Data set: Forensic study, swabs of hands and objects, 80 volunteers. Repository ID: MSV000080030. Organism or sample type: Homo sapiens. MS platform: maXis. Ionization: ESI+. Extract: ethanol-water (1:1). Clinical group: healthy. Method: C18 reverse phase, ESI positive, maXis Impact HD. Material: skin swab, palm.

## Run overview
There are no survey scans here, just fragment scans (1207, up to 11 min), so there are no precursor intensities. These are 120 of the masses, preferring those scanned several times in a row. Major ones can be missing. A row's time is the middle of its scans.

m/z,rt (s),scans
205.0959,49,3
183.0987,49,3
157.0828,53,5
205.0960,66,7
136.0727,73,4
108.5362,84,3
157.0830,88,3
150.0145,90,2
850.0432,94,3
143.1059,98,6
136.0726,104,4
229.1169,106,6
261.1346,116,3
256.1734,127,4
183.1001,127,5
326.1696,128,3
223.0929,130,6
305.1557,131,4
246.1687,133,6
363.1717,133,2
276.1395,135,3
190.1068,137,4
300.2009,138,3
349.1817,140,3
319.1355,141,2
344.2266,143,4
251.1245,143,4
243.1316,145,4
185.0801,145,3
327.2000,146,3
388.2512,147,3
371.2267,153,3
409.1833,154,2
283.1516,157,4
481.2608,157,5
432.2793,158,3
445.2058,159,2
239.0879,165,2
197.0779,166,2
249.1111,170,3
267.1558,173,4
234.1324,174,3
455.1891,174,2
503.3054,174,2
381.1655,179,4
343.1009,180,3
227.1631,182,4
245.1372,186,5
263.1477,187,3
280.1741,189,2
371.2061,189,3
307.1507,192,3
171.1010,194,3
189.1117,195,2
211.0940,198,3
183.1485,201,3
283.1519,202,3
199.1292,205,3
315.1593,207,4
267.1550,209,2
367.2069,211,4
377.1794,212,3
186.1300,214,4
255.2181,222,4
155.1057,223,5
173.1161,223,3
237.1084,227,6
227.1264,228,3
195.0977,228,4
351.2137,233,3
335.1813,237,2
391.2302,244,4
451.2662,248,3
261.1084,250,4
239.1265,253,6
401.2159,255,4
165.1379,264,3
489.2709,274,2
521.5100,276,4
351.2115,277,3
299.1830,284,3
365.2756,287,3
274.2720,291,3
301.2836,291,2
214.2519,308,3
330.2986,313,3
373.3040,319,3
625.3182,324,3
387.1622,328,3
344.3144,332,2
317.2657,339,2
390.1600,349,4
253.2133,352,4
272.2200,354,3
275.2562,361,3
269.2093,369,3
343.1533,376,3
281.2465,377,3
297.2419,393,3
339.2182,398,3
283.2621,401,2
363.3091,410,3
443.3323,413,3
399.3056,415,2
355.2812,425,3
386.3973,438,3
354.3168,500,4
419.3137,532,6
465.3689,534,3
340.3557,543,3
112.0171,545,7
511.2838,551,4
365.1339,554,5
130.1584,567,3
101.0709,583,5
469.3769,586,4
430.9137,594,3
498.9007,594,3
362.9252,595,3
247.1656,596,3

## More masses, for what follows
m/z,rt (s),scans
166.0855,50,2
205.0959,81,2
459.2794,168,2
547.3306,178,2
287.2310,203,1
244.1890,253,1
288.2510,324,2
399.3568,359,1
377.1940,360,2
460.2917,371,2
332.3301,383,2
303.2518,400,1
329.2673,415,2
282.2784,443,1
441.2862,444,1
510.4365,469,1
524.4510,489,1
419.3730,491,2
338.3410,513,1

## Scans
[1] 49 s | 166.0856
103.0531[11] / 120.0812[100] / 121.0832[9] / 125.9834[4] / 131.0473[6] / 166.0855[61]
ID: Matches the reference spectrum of Phenylalanine. Formula C9H11NO2, ion [M+H]+, structure NC(Cc1ccccc1)C(=O)O.
Assigned peaks:
- m/z 166.0855 C9H12NO2+ (precursor)
- m/z 120.0812 C8H10N+ loss of CH2O2
- m/z 103.0531 C8H7+ loss of CH5NO2

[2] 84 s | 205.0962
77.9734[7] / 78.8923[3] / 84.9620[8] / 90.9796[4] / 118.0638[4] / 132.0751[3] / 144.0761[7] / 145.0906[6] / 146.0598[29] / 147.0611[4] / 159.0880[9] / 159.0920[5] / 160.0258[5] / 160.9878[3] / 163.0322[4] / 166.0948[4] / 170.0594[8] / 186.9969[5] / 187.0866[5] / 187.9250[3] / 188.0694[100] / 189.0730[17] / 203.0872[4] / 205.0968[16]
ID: [M+H]+ of C11H12N2O2, probably Tryptophan, NC(Cc1c[nH]c2ccccc12)C(=O)O. Likely class: Indoles and derivatives. This scan alone may not settle the call.
Candidates for C11H12N2O2 [M+H]+, with the chance of each:
- Tryptophan, NC(Cc1c[nH]c2ccccc12)C(=O)O (87%)
- not listed (13%)
Assigned peaks:
- m/z 205.0968 C11H13N2O2+ (precursor)
- m/z 188.0694 C11H10NO2+ loss of NH3
- m/z 187.0866 C11H11N2O+ loss of H2O
- m/z 170.0594 C11H8NO+ loss of H2O + NH3
- m/z 159.0920 C10H11N2+ tryptophan immonium
- m/z 146.0598 C9H8NO+ loss of C2H5NO
- m/z 118.0638 C8H8N+ from *c1c[nH]c2ccccc12

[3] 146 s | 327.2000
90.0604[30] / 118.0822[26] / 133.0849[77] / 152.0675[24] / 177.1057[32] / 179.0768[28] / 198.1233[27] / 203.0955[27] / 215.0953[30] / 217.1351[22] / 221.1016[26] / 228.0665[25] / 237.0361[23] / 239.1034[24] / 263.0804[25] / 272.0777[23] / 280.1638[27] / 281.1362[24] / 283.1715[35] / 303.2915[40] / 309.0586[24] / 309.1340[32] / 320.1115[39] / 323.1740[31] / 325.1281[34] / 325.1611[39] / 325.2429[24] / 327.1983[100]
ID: Tentatively heptaethylene glycol, OCCOCCOCCOCCOCCOCCOCCO (C14H30O8, [M+H]+). Much of the strong signal is not assigned to this ion.

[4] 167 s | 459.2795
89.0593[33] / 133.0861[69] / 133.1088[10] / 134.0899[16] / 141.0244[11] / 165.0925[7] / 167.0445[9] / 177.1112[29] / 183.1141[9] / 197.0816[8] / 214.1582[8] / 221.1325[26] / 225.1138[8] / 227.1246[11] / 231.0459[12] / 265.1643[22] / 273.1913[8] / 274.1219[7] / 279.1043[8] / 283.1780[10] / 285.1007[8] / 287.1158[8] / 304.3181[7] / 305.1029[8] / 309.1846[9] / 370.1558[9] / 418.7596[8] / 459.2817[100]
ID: [M+H]+ of C20H42O11, probably decaethylene glycol, OCCOCCOCCOCCOCCOCCOCCOCCOCCOCCO.

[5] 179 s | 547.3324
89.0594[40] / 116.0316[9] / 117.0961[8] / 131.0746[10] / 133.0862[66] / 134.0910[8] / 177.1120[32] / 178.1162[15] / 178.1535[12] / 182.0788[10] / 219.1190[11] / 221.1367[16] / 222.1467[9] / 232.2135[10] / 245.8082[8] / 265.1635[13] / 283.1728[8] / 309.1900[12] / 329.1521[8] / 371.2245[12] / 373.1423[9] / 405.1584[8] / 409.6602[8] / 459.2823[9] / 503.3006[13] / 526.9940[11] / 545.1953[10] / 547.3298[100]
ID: Tentatively dodecaethylene glycol, OCCOCCOCCOCCOCCOCCOCCOCCOCCOCCOCCOCCO (C24H50O13, [M+H]+).

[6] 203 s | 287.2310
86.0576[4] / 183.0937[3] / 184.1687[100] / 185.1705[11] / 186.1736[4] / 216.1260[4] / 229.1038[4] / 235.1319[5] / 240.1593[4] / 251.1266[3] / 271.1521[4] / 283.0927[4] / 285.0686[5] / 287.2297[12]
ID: Tentatively carboxymethyl-dimethyl-[3-(octanoylamino)propyl]azanium, CCCCCCCC(=O)NCCC[N+](C)(C)CC(=O)[O-] (C15H30N2O3, [M+H]+). This scan alone may not settle the call.
Candidates for C15H30N2O3 [M+H]+, with the chance of each:
- carboxymethyl-dimethyl-[3-(octanoylamino)propyl]azanium, CCCCCCCC(=O)NCCC[N+](C)(C)CC(=O)[O-] (69%)
- not listed (31%)
Assigned peaks:
- m/z 287.2297 C15H31N2O3+ (precursor)
- m/z 184.1687 C11H22NO+ loss of C4H9NO2

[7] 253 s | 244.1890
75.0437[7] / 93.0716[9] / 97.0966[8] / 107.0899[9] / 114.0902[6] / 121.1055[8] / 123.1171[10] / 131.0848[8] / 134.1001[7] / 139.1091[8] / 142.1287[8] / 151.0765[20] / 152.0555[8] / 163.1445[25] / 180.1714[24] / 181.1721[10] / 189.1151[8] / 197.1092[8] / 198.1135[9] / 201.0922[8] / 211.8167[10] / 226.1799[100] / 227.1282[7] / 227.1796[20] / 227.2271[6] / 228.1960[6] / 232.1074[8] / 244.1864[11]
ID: Likely N-Undecanoylglycine, CCCCCCCCCCC(=O)NCC(=O)O or a close isomer (C13H25NO3, [M+H]+).
Candidates for C13H25NO3 [M+H]+, with the chance of each:
- N-Undecanoylglycine, CCCCCCCCCCC(=O)NCC(=O)O (43%)
- not listed (57%)
Assigned peaks:
- m/z 226.1799 C13H24NO2+ loss of H2O
- m/z 131.0848 C10H11+
- m/z 123.1171 C9H15+ loss of C4H11NO3
- m/z 114.0902 C6H12NO+ loss of C7H14O2
- m/z 75.0437 C3H7O2+ loss of C10H19NO

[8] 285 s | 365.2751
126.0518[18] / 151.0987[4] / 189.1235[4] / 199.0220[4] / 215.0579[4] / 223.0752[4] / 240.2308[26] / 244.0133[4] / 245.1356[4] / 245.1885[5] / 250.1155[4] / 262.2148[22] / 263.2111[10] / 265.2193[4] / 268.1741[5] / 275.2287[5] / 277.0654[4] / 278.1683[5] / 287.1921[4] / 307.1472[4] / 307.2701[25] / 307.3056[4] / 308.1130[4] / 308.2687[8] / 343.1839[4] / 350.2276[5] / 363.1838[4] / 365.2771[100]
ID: [M+Na]+ of C19H38N2O3; a weak lead is Lauramidopropyl betaine, CCCCCCCCCCCC(=O)NCCC[N+](C)(C)CC(=O)[O-] or something close to it.
Assigned peaks:
- m/z 365.2771 C19H38N2NaO3+ (precursor)
- m/z 307.2701 C17H36N2NaO+ loss of C2H2O2
- m/z 263.2111 C16H27N2O+
- m/z 240.2308 C15H30NO+ loss of C4H8NNaO2
- m/z 151.0987 C9H13NO+•
- m/z 126.0518 C4H9NNaO2+

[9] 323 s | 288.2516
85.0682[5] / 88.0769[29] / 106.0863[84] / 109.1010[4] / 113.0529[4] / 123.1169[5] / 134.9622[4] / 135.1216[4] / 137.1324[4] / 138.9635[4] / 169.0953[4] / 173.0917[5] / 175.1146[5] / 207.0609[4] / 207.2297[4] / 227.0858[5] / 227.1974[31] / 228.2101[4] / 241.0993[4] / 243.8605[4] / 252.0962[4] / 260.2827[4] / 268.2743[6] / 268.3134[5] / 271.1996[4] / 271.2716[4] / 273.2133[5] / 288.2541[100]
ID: [M+H]+ of C16H33NO3; a weak lead is Lauryl diethanolamide, CCCCCCCCCCCC(=O)N(CCO)CCO or something close to it. This scan alone may not settle the call.
Assigned peaks:
- m/z 288.2541 C16H34NO3+ (precursor)
- m/z 137.1324 C10H17+
- m/z 123.1169 C9H15+
- m/z 109.1010 C8H13+
- m/z 106.0863 C4H12NO2+ loss of C12H22O

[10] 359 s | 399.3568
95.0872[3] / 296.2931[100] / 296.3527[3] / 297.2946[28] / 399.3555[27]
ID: Likely pendecamaine, CCCCCCCCCCCCCCCC(=O)NCCC[N+](C)(C)CC(=O)[O-] or a close isomer (C23H46N2O3, [M+H]+). This scan alone may not settle the call.
Assigned peaks:
- m/z 399.3555 C23H47N2O3+ (precursor)
- m/z 296.2931 C19H38NO+ loss of C4H9NO2

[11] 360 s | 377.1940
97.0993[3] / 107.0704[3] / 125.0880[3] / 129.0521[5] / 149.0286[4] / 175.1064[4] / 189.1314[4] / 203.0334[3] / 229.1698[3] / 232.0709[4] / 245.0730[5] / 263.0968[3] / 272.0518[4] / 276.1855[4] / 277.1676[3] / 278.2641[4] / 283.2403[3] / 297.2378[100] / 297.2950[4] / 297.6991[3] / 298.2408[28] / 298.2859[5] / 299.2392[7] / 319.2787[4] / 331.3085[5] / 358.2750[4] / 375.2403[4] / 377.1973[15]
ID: [M+Na]+ of C16H34O6S; a weak lead is 2-(2-dodecoxyethoxy)ethyl hydrogen sulfate, CCCCCCCCCCCCOCCOCCOS(=O)(=O)O or something close to it. Another ion of the same compound would help confirm this.
Assigned peaks:
- m/z 377.1973 C16H34NaO6S+ (precursor)
- m/z 297.2378 C16H34NaO3+ loss of SO3
- m/z 129.0521 C4H10NaO3+

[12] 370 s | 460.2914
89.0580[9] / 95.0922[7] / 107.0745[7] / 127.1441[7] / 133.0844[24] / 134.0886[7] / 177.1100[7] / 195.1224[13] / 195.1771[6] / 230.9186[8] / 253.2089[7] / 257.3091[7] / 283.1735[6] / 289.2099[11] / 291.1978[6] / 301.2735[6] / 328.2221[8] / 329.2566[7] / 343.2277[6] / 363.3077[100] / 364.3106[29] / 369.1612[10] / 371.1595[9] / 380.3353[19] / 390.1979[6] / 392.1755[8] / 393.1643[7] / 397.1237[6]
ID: [M+NH4]+ of C20H42O8S; a weak lead is CCCCCCCCCCCCOCCOCCOCCOCCOS(=O)(=O)O or something close to it. Likely class: Organic sulfuric acids and derivatives. This scan alone may not settle the call.
Assigned peaks:
- m/z 363.3077 C20H43O5+ loss of H3NO3S
- m/z 343.2277 C19H35O3S+
- m/z 301.2735 C18H37O3+
- m/z 283.1735 C12H27O7+ loss of C8H19NOS
- m/z 195.1224 C8H19O5+
- m/z 133.0844 C6H13O3+

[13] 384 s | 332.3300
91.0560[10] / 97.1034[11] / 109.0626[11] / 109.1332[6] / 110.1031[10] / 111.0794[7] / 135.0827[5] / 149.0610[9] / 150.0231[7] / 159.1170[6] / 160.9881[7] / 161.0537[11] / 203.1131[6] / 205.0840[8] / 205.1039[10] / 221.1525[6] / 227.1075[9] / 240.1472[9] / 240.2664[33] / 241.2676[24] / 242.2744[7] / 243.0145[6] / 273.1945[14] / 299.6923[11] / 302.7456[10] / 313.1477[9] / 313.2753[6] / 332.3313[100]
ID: [M]+ of C23H42N; a weak lead is Benzyl-dimethyl-tetradecylammonium, CCCCCCCCCCCCCC[N+](C)(C)Cc1ccccc1 or something close to it.

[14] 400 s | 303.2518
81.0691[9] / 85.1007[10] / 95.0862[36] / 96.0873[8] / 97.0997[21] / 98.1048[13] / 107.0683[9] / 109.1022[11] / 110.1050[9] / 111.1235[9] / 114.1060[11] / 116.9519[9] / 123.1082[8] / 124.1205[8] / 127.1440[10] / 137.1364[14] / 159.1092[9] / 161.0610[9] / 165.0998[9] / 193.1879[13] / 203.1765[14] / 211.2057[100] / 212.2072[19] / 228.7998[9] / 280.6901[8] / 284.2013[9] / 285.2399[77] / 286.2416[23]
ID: A weak lead: MG 14:0, C17H34O4, [M+H]+.
Assigned peaks:
- m/z 285.2399 C17H33O3+ loss of H2O
- m/z 211.2057 C14H27O+ loss of C3H8O3
- m/z 95.0862 C7H11+
- m/z 85.1007 C6H13+
- m/z 81.0691 C6H9+

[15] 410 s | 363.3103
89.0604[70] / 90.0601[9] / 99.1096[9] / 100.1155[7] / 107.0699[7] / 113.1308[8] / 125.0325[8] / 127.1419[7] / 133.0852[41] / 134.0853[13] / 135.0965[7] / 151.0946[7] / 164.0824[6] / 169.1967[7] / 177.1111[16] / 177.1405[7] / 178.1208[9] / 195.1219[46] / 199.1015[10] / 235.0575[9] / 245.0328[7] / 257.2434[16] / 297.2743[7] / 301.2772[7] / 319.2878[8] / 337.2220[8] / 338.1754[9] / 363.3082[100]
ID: [M+H]+ of C20H42O5; a weak lead is 3,6,9,12-Tetraoxatetracosan-1-ol, CCCCCCCCCCCCOCCOCCOCCOCCO or something close to it. This scan alone may not settle the call.
Candidates for C20H42O5 [M+H]+, with the chance of each:
- 3,6,9,12-Tetraoxatetracosan-1-ol, CCCCCCCCCCCCOCCOCCOCCOCCO (28%)
- 2-[2-[2-[2-(4-methylundecoxy)ethoxy]ethoxy]ethoxy]ethanol, CCCCCCCC(C)CCCOCCOCCOCCOCCO (4%)
- 2-[2-[2-[2-(2-methylundecoxy)ethoxy]ethoxy]ethoxy]ethanol, CCCCCCCCCC(C)COCCOCCOCCOCCO (3%)
- 2-[2-[2-(2-dodecan-2-yloxyethoxy)ethoxy]ethoxy]ethanol, CCCCCCCCCCC(C)OCCOCCOCCOCCO (3%)
- 2-[2-[2-[2-(8-methylundecoxy)ethoxy]ethoxy]ethoxy]ethanol, CCCC(C)CCCCCCCOCCOCCOCCOCCO (3%)
- not listed (59%)
Assigned peaks:
- m/z 363.3082 C20H43O5+ (precursor)
- m/z 195.1219 C8H19O5+ loss of C12H24
- m/z 107.0699 C4H11O3+

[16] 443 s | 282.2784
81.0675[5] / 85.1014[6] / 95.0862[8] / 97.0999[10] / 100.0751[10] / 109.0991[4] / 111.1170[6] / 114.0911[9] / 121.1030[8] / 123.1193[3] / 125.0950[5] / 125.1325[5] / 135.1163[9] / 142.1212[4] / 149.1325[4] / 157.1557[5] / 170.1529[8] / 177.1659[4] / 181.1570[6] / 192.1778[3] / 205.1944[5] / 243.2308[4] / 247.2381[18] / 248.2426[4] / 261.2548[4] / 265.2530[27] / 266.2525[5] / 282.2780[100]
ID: A weak lead: FA 18:1 amide, C18H35NO, [M+H]+.
Assigned peaks:
- m/z 282.2780 C18H36NO+ (precursor)
- m/z 265.2530 C18H33O+ loss of NH3
- m/z 205.1944 C15H25+
- m/z 181.1570 C12H21O+ loss of C6H15N
- m/z 170.1529 C10H20NO+ loss of C8H16
- m/z 149.1325 C11H17+
- m/z 142.1212 C8H16NO+ loss of C10H20
- m/z 135.1163 C10H15+
- m/z 125.1325 C9H17+ loss of C9H19NO
- m/z 125.0950 C8H13O+ loss of C10H23N
- m/z 114.0911 C6H12NO+ loss of C12H24
- m/z 111.1170 C8H15+ loss of C10H21NO
- m/z 100.0751 C5H10NO+ loss of C13H26
- m/z 97.0999 C7H13+ loss of C11H23NO
- m/z 95.0862 C7H11+ loss of C11H25NO
- m/z 85.1014 C6H13+ loss of C12H23NO

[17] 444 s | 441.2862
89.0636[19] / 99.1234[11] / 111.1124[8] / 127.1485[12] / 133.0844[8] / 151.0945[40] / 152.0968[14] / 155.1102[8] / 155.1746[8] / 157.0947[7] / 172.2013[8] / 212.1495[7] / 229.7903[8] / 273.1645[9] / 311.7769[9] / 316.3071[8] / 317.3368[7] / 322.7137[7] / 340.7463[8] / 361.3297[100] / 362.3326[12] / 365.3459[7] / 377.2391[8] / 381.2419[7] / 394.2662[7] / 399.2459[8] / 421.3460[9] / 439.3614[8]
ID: [M+H]+ of C21H44O7S; a weak lead is 2-[2-(2-pentadecoxyethoxy)ethoxy]ethyl hydrogen sulfate, CCCCCCCCCCCCCCCOCCOCCOCCOS(=O)(=O)O or something close to it.
Assigned peaks:
- m/z 361.3297 C21H45O4+ loss of SO3
- m/z 133.0844 C6H13O3+
- m/z 127.1485 C9H19+

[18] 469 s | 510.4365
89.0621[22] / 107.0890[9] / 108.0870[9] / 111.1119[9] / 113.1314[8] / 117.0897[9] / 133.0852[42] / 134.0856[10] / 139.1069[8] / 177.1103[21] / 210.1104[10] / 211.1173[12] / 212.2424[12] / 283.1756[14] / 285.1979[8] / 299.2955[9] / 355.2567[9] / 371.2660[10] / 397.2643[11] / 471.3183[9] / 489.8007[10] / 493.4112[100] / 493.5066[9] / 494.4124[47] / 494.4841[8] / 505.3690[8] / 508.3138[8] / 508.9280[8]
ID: [M+NH4]+ of C27H56O7; a weak lead is CCCCCCCCCCCCCCCOCCOCCOCCOCCOCCOCCO or something close to it. This scan alone may not settle the call.
Assigned peaks:
- m/z 493.4112 C27H57O7+ loss of NH3
- m/z 283.1756 C12H27O7+
- m/z 211.1173 C8H19O6+
- m/z 117.0897 C6H13O2+
- m/z 113.1314 C8H17+

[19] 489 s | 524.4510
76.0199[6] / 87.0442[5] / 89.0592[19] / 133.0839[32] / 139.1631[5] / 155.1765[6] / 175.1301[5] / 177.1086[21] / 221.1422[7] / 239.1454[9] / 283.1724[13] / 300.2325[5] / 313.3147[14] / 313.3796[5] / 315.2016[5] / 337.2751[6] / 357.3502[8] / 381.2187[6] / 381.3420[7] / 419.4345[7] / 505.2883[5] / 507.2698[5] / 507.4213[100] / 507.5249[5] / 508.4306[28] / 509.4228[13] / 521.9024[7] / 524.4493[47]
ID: [M+NH4]+ of C28H58O7; a weak lead is CCCCCCCCCCCCCCCCOCCOCCOCCOCCOCCOCCO or something close to it.
Assigned peaks:
- m/z 524.4493 C28H62NO7+ (precursor)
- m/z 507.4213 C28H59O7+ loss of NH3
- m/z 283.1724 C12H27O7+
- m/z 87.0442 C4H7O2+

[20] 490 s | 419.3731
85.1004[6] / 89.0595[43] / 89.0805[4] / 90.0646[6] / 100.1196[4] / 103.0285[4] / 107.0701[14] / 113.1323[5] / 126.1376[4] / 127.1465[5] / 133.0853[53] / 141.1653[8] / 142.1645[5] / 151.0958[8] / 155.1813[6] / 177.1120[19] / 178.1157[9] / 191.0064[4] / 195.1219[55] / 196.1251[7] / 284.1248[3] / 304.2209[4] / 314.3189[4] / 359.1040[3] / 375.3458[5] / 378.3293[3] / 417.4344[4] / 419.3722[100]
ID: [M+H]+ of C24H50O5; a weak lead is 2-[2-[2-(2-hexadecoxyethoxy)ethoxy]ethoxy]ethanol, CCCCCCCCCCCCCCCCOCCOCCOCCOCCO or something close to it. Likely class: Organooxygen compounds.
Assigned peaks:
- m/z 419.3722 C24H51O5+ (precursor)
- m/z 375.3458 C22H47O4+ loss of C2H4O
- m/z 195.1219 C8H19O5+
- m/z 151.0958 C6H15O4+
- m/z 113.1323 C8H17+
- m/z 107.0701 C4H11O3+
- m/z 85.1004 C6H13+

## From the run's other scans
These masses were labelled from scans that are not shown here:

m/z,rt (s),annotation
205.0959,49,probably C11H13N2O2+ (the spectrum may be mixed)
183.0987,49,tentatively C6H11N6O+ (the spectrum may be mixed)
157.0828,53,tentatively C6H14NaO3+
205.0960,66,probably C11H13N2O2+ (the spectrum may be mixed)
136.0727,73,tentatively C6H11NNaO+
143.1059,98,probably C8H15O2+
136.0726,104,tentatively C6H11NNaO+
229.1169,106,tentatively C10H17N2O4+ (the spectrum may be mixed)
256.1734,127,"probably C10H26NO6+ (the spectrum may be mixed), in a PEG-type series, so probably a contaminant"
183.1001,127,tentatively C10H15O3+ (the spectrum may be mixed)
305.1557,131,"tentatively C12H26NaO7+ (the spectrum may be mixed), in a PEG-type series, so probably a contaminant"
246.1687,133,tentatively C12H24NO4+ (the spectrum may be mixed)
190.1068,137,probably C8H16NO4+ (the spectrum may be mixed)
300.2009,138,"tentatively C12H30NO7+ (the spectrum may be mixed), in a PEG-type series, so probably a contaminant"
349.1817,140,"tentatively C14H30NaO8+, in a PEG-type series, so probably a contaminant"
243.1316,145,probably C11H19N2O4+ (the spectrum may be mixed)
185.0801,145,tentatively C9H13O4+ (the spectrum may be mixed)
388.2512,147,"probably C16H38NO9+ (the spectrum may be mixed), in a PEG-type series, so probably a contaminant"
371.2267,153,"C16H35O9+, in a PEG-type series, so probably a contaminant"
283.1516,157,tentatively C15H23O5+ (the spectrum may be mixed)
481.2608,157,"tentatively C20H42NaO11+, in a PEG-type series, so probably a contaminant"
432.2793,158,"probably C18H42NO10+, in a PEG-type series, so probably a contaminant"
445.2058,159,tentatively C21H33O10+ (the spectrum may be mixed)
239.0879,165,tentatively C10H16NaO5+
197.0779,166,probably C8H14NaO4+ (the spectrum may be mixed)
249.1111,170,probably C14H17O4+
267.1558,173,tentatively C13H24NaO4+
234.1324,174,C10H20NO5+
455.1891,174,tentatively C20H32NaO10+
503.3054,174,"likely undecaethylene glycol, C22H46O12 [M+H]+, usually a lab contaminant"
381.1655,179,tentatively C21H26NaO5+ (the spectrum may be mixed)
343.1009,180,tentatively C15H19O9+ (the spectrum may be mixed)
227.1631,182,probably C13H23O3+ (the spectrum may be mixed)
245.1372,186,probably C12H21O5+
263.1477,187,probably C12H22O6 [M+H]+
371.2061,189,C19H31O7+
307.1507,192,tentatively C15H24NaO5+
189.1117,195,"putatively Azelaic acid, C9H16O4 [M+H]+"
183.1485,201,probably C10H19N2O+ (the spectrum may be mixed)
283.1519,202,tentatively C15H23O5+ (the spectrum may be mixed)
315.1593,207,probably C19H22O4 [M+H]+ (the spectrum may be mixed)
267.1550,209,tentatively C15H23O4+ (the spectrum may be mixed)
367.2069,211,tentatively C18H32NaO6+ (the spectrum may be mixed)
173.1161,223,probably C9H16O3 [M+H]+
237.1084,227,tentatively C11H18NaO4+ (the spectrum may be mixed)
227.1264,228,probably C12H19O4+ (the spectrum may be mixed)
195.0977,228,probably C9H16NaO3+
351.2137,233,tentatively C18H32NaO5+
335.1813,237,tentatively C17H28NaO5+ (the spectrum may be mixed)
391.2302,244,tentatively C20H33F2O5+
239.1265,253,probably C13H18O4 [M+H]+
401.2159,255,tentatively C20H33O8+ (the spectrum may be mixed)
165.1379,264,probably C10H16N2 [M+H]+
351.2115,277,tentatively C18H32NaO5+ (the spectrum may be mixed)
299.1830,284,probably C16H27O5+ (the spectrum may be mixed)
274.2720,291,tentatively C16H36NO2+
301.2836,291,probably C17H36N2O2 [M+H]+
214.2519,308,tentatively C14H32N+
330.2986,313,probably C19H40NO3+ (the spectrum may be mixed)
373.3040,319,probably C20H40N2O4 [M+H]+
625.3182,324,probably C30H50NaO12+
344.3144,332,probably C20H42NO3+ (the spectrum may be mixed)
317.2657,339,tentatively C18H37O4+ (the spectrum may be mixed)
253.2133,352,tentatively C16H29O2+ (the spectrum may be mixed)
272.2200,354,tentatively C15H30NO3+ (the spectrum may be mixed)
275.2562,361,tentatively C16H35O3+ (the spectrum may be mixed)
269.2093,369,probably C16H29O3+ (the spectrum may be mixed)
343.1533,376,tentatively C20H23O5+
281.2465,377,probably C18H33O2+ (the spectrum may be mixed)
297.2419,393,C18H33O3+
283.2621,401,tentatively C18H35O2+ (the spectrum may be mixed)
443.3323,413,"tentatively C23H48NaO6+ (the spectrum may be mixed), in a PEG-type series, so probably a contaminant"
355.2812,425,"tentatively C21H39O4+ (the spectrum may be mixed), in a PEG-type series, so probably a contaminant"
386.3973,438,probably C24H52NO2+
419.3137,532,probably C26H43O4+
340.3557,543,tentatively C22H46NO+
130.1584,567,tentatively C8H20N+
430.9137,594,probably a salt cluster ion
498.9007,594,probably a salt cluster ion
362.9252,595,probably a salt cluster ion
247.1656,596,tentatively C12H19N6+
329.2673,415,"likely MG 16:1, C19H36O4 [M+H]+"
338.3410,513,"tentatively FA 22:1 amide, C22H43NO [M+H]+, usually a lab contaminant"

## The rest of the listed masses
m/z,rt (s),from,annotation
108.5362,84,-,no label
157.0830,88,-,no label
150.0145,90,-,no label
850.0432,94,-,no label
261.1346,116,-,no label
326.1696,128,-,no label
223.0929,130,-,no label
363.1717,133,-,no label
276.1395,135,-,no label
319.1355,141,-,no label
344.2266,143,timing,"probably [M+NH4]+ of the molecule that gives 327.2000 (tentatively heptaethylene glycol), usually a lab contaminant"
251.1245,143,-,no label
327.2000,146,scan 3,"tentatively heptaethylene glycol, C14H30O8 [M+H]+ (the spectrum may be mixed), usually a lab contaminant"
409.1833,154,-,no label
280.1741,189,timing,probably [M+NH4]+ of the molecule that gives 263.1477 (C12H22O6)
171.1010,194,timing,probably [M+H-H2O]+ of the molecule that gives 189.1117 (putatively Azelaic acid)
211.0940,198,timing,probably [M+Na]+ of the molecule that gives 189.1117 (putatively Azelaic acid)
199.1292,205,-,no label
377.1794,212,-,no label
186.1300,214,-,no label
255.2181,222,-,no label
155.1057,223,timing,probably [M+H-H2O]+ of the molecule that gives 173.1161 (C9H16O3)
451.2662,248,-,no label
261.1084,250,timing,probably [M+Na]+ of the molecule that gives 239.1265 (C13H18O4)
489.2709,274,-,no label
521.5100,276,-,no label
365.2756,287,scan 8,"tentatively Lauramidopropyl betaine or an isomer, C19H38N2O3 [M+Na]+, usually a lab contaminant"
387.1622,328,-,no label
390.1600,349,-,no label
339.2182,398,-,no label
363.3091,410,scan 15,"tentatively 3,6,9,12-Tetraoxatetracosan-1-ol or an isomer, C20H42O5 [M+H]+, usually a lab contaminant"
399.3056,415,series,"likely an ethoxylated polymer, one of a series 44.026 Da apart in neutral mass"
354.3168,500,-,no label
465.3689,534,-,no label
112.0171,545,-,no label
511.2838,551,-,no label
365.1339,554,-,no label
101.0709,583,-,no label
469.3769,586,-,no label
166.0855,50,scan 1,"putatively Phenylalanine, C9H11NO2 [M+H]+"
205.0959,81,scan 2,"likely Tryptophan, C11H12N2O2 [M+H]+"
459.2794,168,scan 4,"likely decaethylene glycol, C20H42O11 [M+H]+, usually a lab contaminant"
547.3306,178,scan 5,"tentatively dodecaethylene glycol, C24H50O13 [M+H]+, usually a lab contaminant"
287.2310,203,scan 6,"tentatively carboxymethyl-dimethyl-[3-(octanoylamino)propyl]azanium, C15H30N2O3 [M+H]+, usually a lab contaminant"
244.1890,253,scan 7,"likely N-Undecanoylglycine or an isomer, C13H25NO3 [M+H]+"
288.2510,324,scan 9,"tentatively Lauryl diethanolamide or an isomer, C16H33NO3 [M+H]+, usually a lab contaminant"
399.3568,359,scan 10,"likely pendecamaine or an isomer, C23H46N2O3 [M+H]+, usually a lab contaminant"
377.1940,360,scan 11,"tentatively 2-(2-dodecoxyethoxy)ethyl hydrogen sulfate or an isomer, C16H34O6S [M+Na]+, usually a lab contaminant"
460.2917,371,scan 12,"tentatively CCCCCCCCCCCCOCCOCCOCCOCCOS(=O)(=O)O or an isomer, C20H42O8S [M+NH4]+, usually a lab contaminant"
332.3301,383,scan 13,"tentatively Benzyl-dimethyl-tetradecylammonium or an isomer, C23H42N [M]+, usually a lab contaminant"
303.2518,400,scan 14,"tentatively MG 14:0, C17H34O4 [M+H]+"
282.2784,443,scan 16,"tentatively FA 18:1 amide, C18H35NO [M+H]+, usually a lab contaminant"
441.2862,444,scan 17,"tentatively 2-[2-(2-pentadecoxyethoxy)ethoxy]ethyl hydrogen sulfate or an isomer, C21H44O7S [M+H]+, usually a lab contaminant"
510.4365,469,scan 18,"tentatively CCCCCCCCCCCCCCCOCCOCCOCCOCCOCCOCCO or an isomer, C27H56O7 [M+NH4]+, usually a lab contaminant"
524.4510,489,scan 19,"tentatively CCCCCCCCCCCCCCCCOCCOCCOCCOCCOCCOCCO or an isomer, C28H58O7 [M+NH4]+, usually a lab contaminant"
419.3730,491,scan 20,"tentatively 2-[2-[2-(2-hexadecoxyethoxy)ethoxy]ethoxy]ethanol or an isomer, C24H50O5 [M+H]+, usually a lab contaminant"

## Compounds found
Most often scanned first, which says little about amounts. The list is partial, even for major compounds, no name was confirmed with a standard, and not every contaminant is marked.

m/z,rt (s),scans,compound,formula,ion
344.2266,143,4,"tentatively heptaethylene glycol (the spectrum may be mixed), usually a lab contaminant",C14H30O8,probably [M+NH4]+
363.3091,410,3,"tentatively 3,6,9,12-Tetraoxatetracosan-1-ol or an isomer, usually a lab contaminant",C20H42O5,[M+H]+
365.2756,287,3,"tentatively Lauramidopropyl betaine or an isomer, usually a lab contaminant",C19H38N2O3,[M+Na]+
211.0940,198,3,putatively Azelaic acid,C9H16O4,probably [M+Na]+
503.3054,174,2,"likely undecaethylene glycol, usually a lab contaminant",C22H46O12,[M+H]+
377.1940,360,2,"tentatively 2-(2-dodecoxyethoxy)ethyl hydrogen sulfate or an isomer, usually a lab contaminant",C16H34O6S,[M+Na]+
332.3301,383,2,"tentatively Benzyl-dimethyl-tetradecylammonium or an isomer, usually a lab contaminant",C23H42N,[M]+
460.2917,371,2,"tentatively CCCCCCCCCCCCOCCOCCOCCOCCOS(=O)(=O)O or an isomer, usually a lab contaminant",C20H42O8S,[M+NH4]+
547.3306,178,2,"tentatively dodecaethylene glycol, usually a lab contaminant",C24H50O13,[M+H]+
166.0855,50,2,putatively Phenylalanine,C9H11NO2,[M+H]+
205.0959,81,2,likely Tryptophan,C11H12N2O2,[M+H]+
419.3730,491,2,"tentatively 2-[2-[2-(2-hexadecoxyethoxy)ethoxy]ethoxy]ethanol or an isomer, usually a lab contaminant",C24H50O5,[M+H]+
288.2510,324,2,"tentatively Lauryl diethanolamide or an isomer, usually a lab contaminant",C16H33NO3,[M+H]+
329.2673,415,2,likely MG 16:1,C19H36O4,[M+H]+
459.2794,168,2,"likely decaethylene glycol, usually a lab contaminant",C20H42O11,[M+H]+
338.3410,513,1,"tentatively FA 22:1 amide, usually a lab contaminant",C22H43NO,[M+H]+
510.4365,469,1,"tentatively CCCCCCCCCCCCCCCOCCOCCOCCOCCOCCOCCO or an isomer, usually a lab contaminant",C27H56O7,[M+NH4]+
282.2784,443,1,"tentatively FA 18:1 amide, usually a lab contaminant",C18H35NO,[M+H]+
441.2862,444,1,"tentatively 2-[2-(2-pentadecoxyethoxy)ethoxy]ethyl hydrogen sulfate or an isomer, usually a lab contaminant",C21H44O7S,[M+H]+
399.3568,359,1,"likely pendecamaine or an isomer, usually a lab contaminant",C23H46N2O3,[M+H]+
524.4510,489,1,"tentatively CCCCCCCCCCCCCCCCOCCOCCOCCOCCOCCOCCO or an isomer, usually a lab contaminant",C28H58O7,[M+NH4]+
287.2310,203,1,"tentatively carboxymethyl-dimethyl-[3-(octanoylamino)propyl]azanium, usually a lab contaminant",C15H30N2O3,[M+H]+
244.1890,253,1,likely N-Undecanoylglycine or an isomer,C13H25NO3,[M+H]+
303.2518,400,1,tentatively MG 14:0,C17H34O4,[M+H]+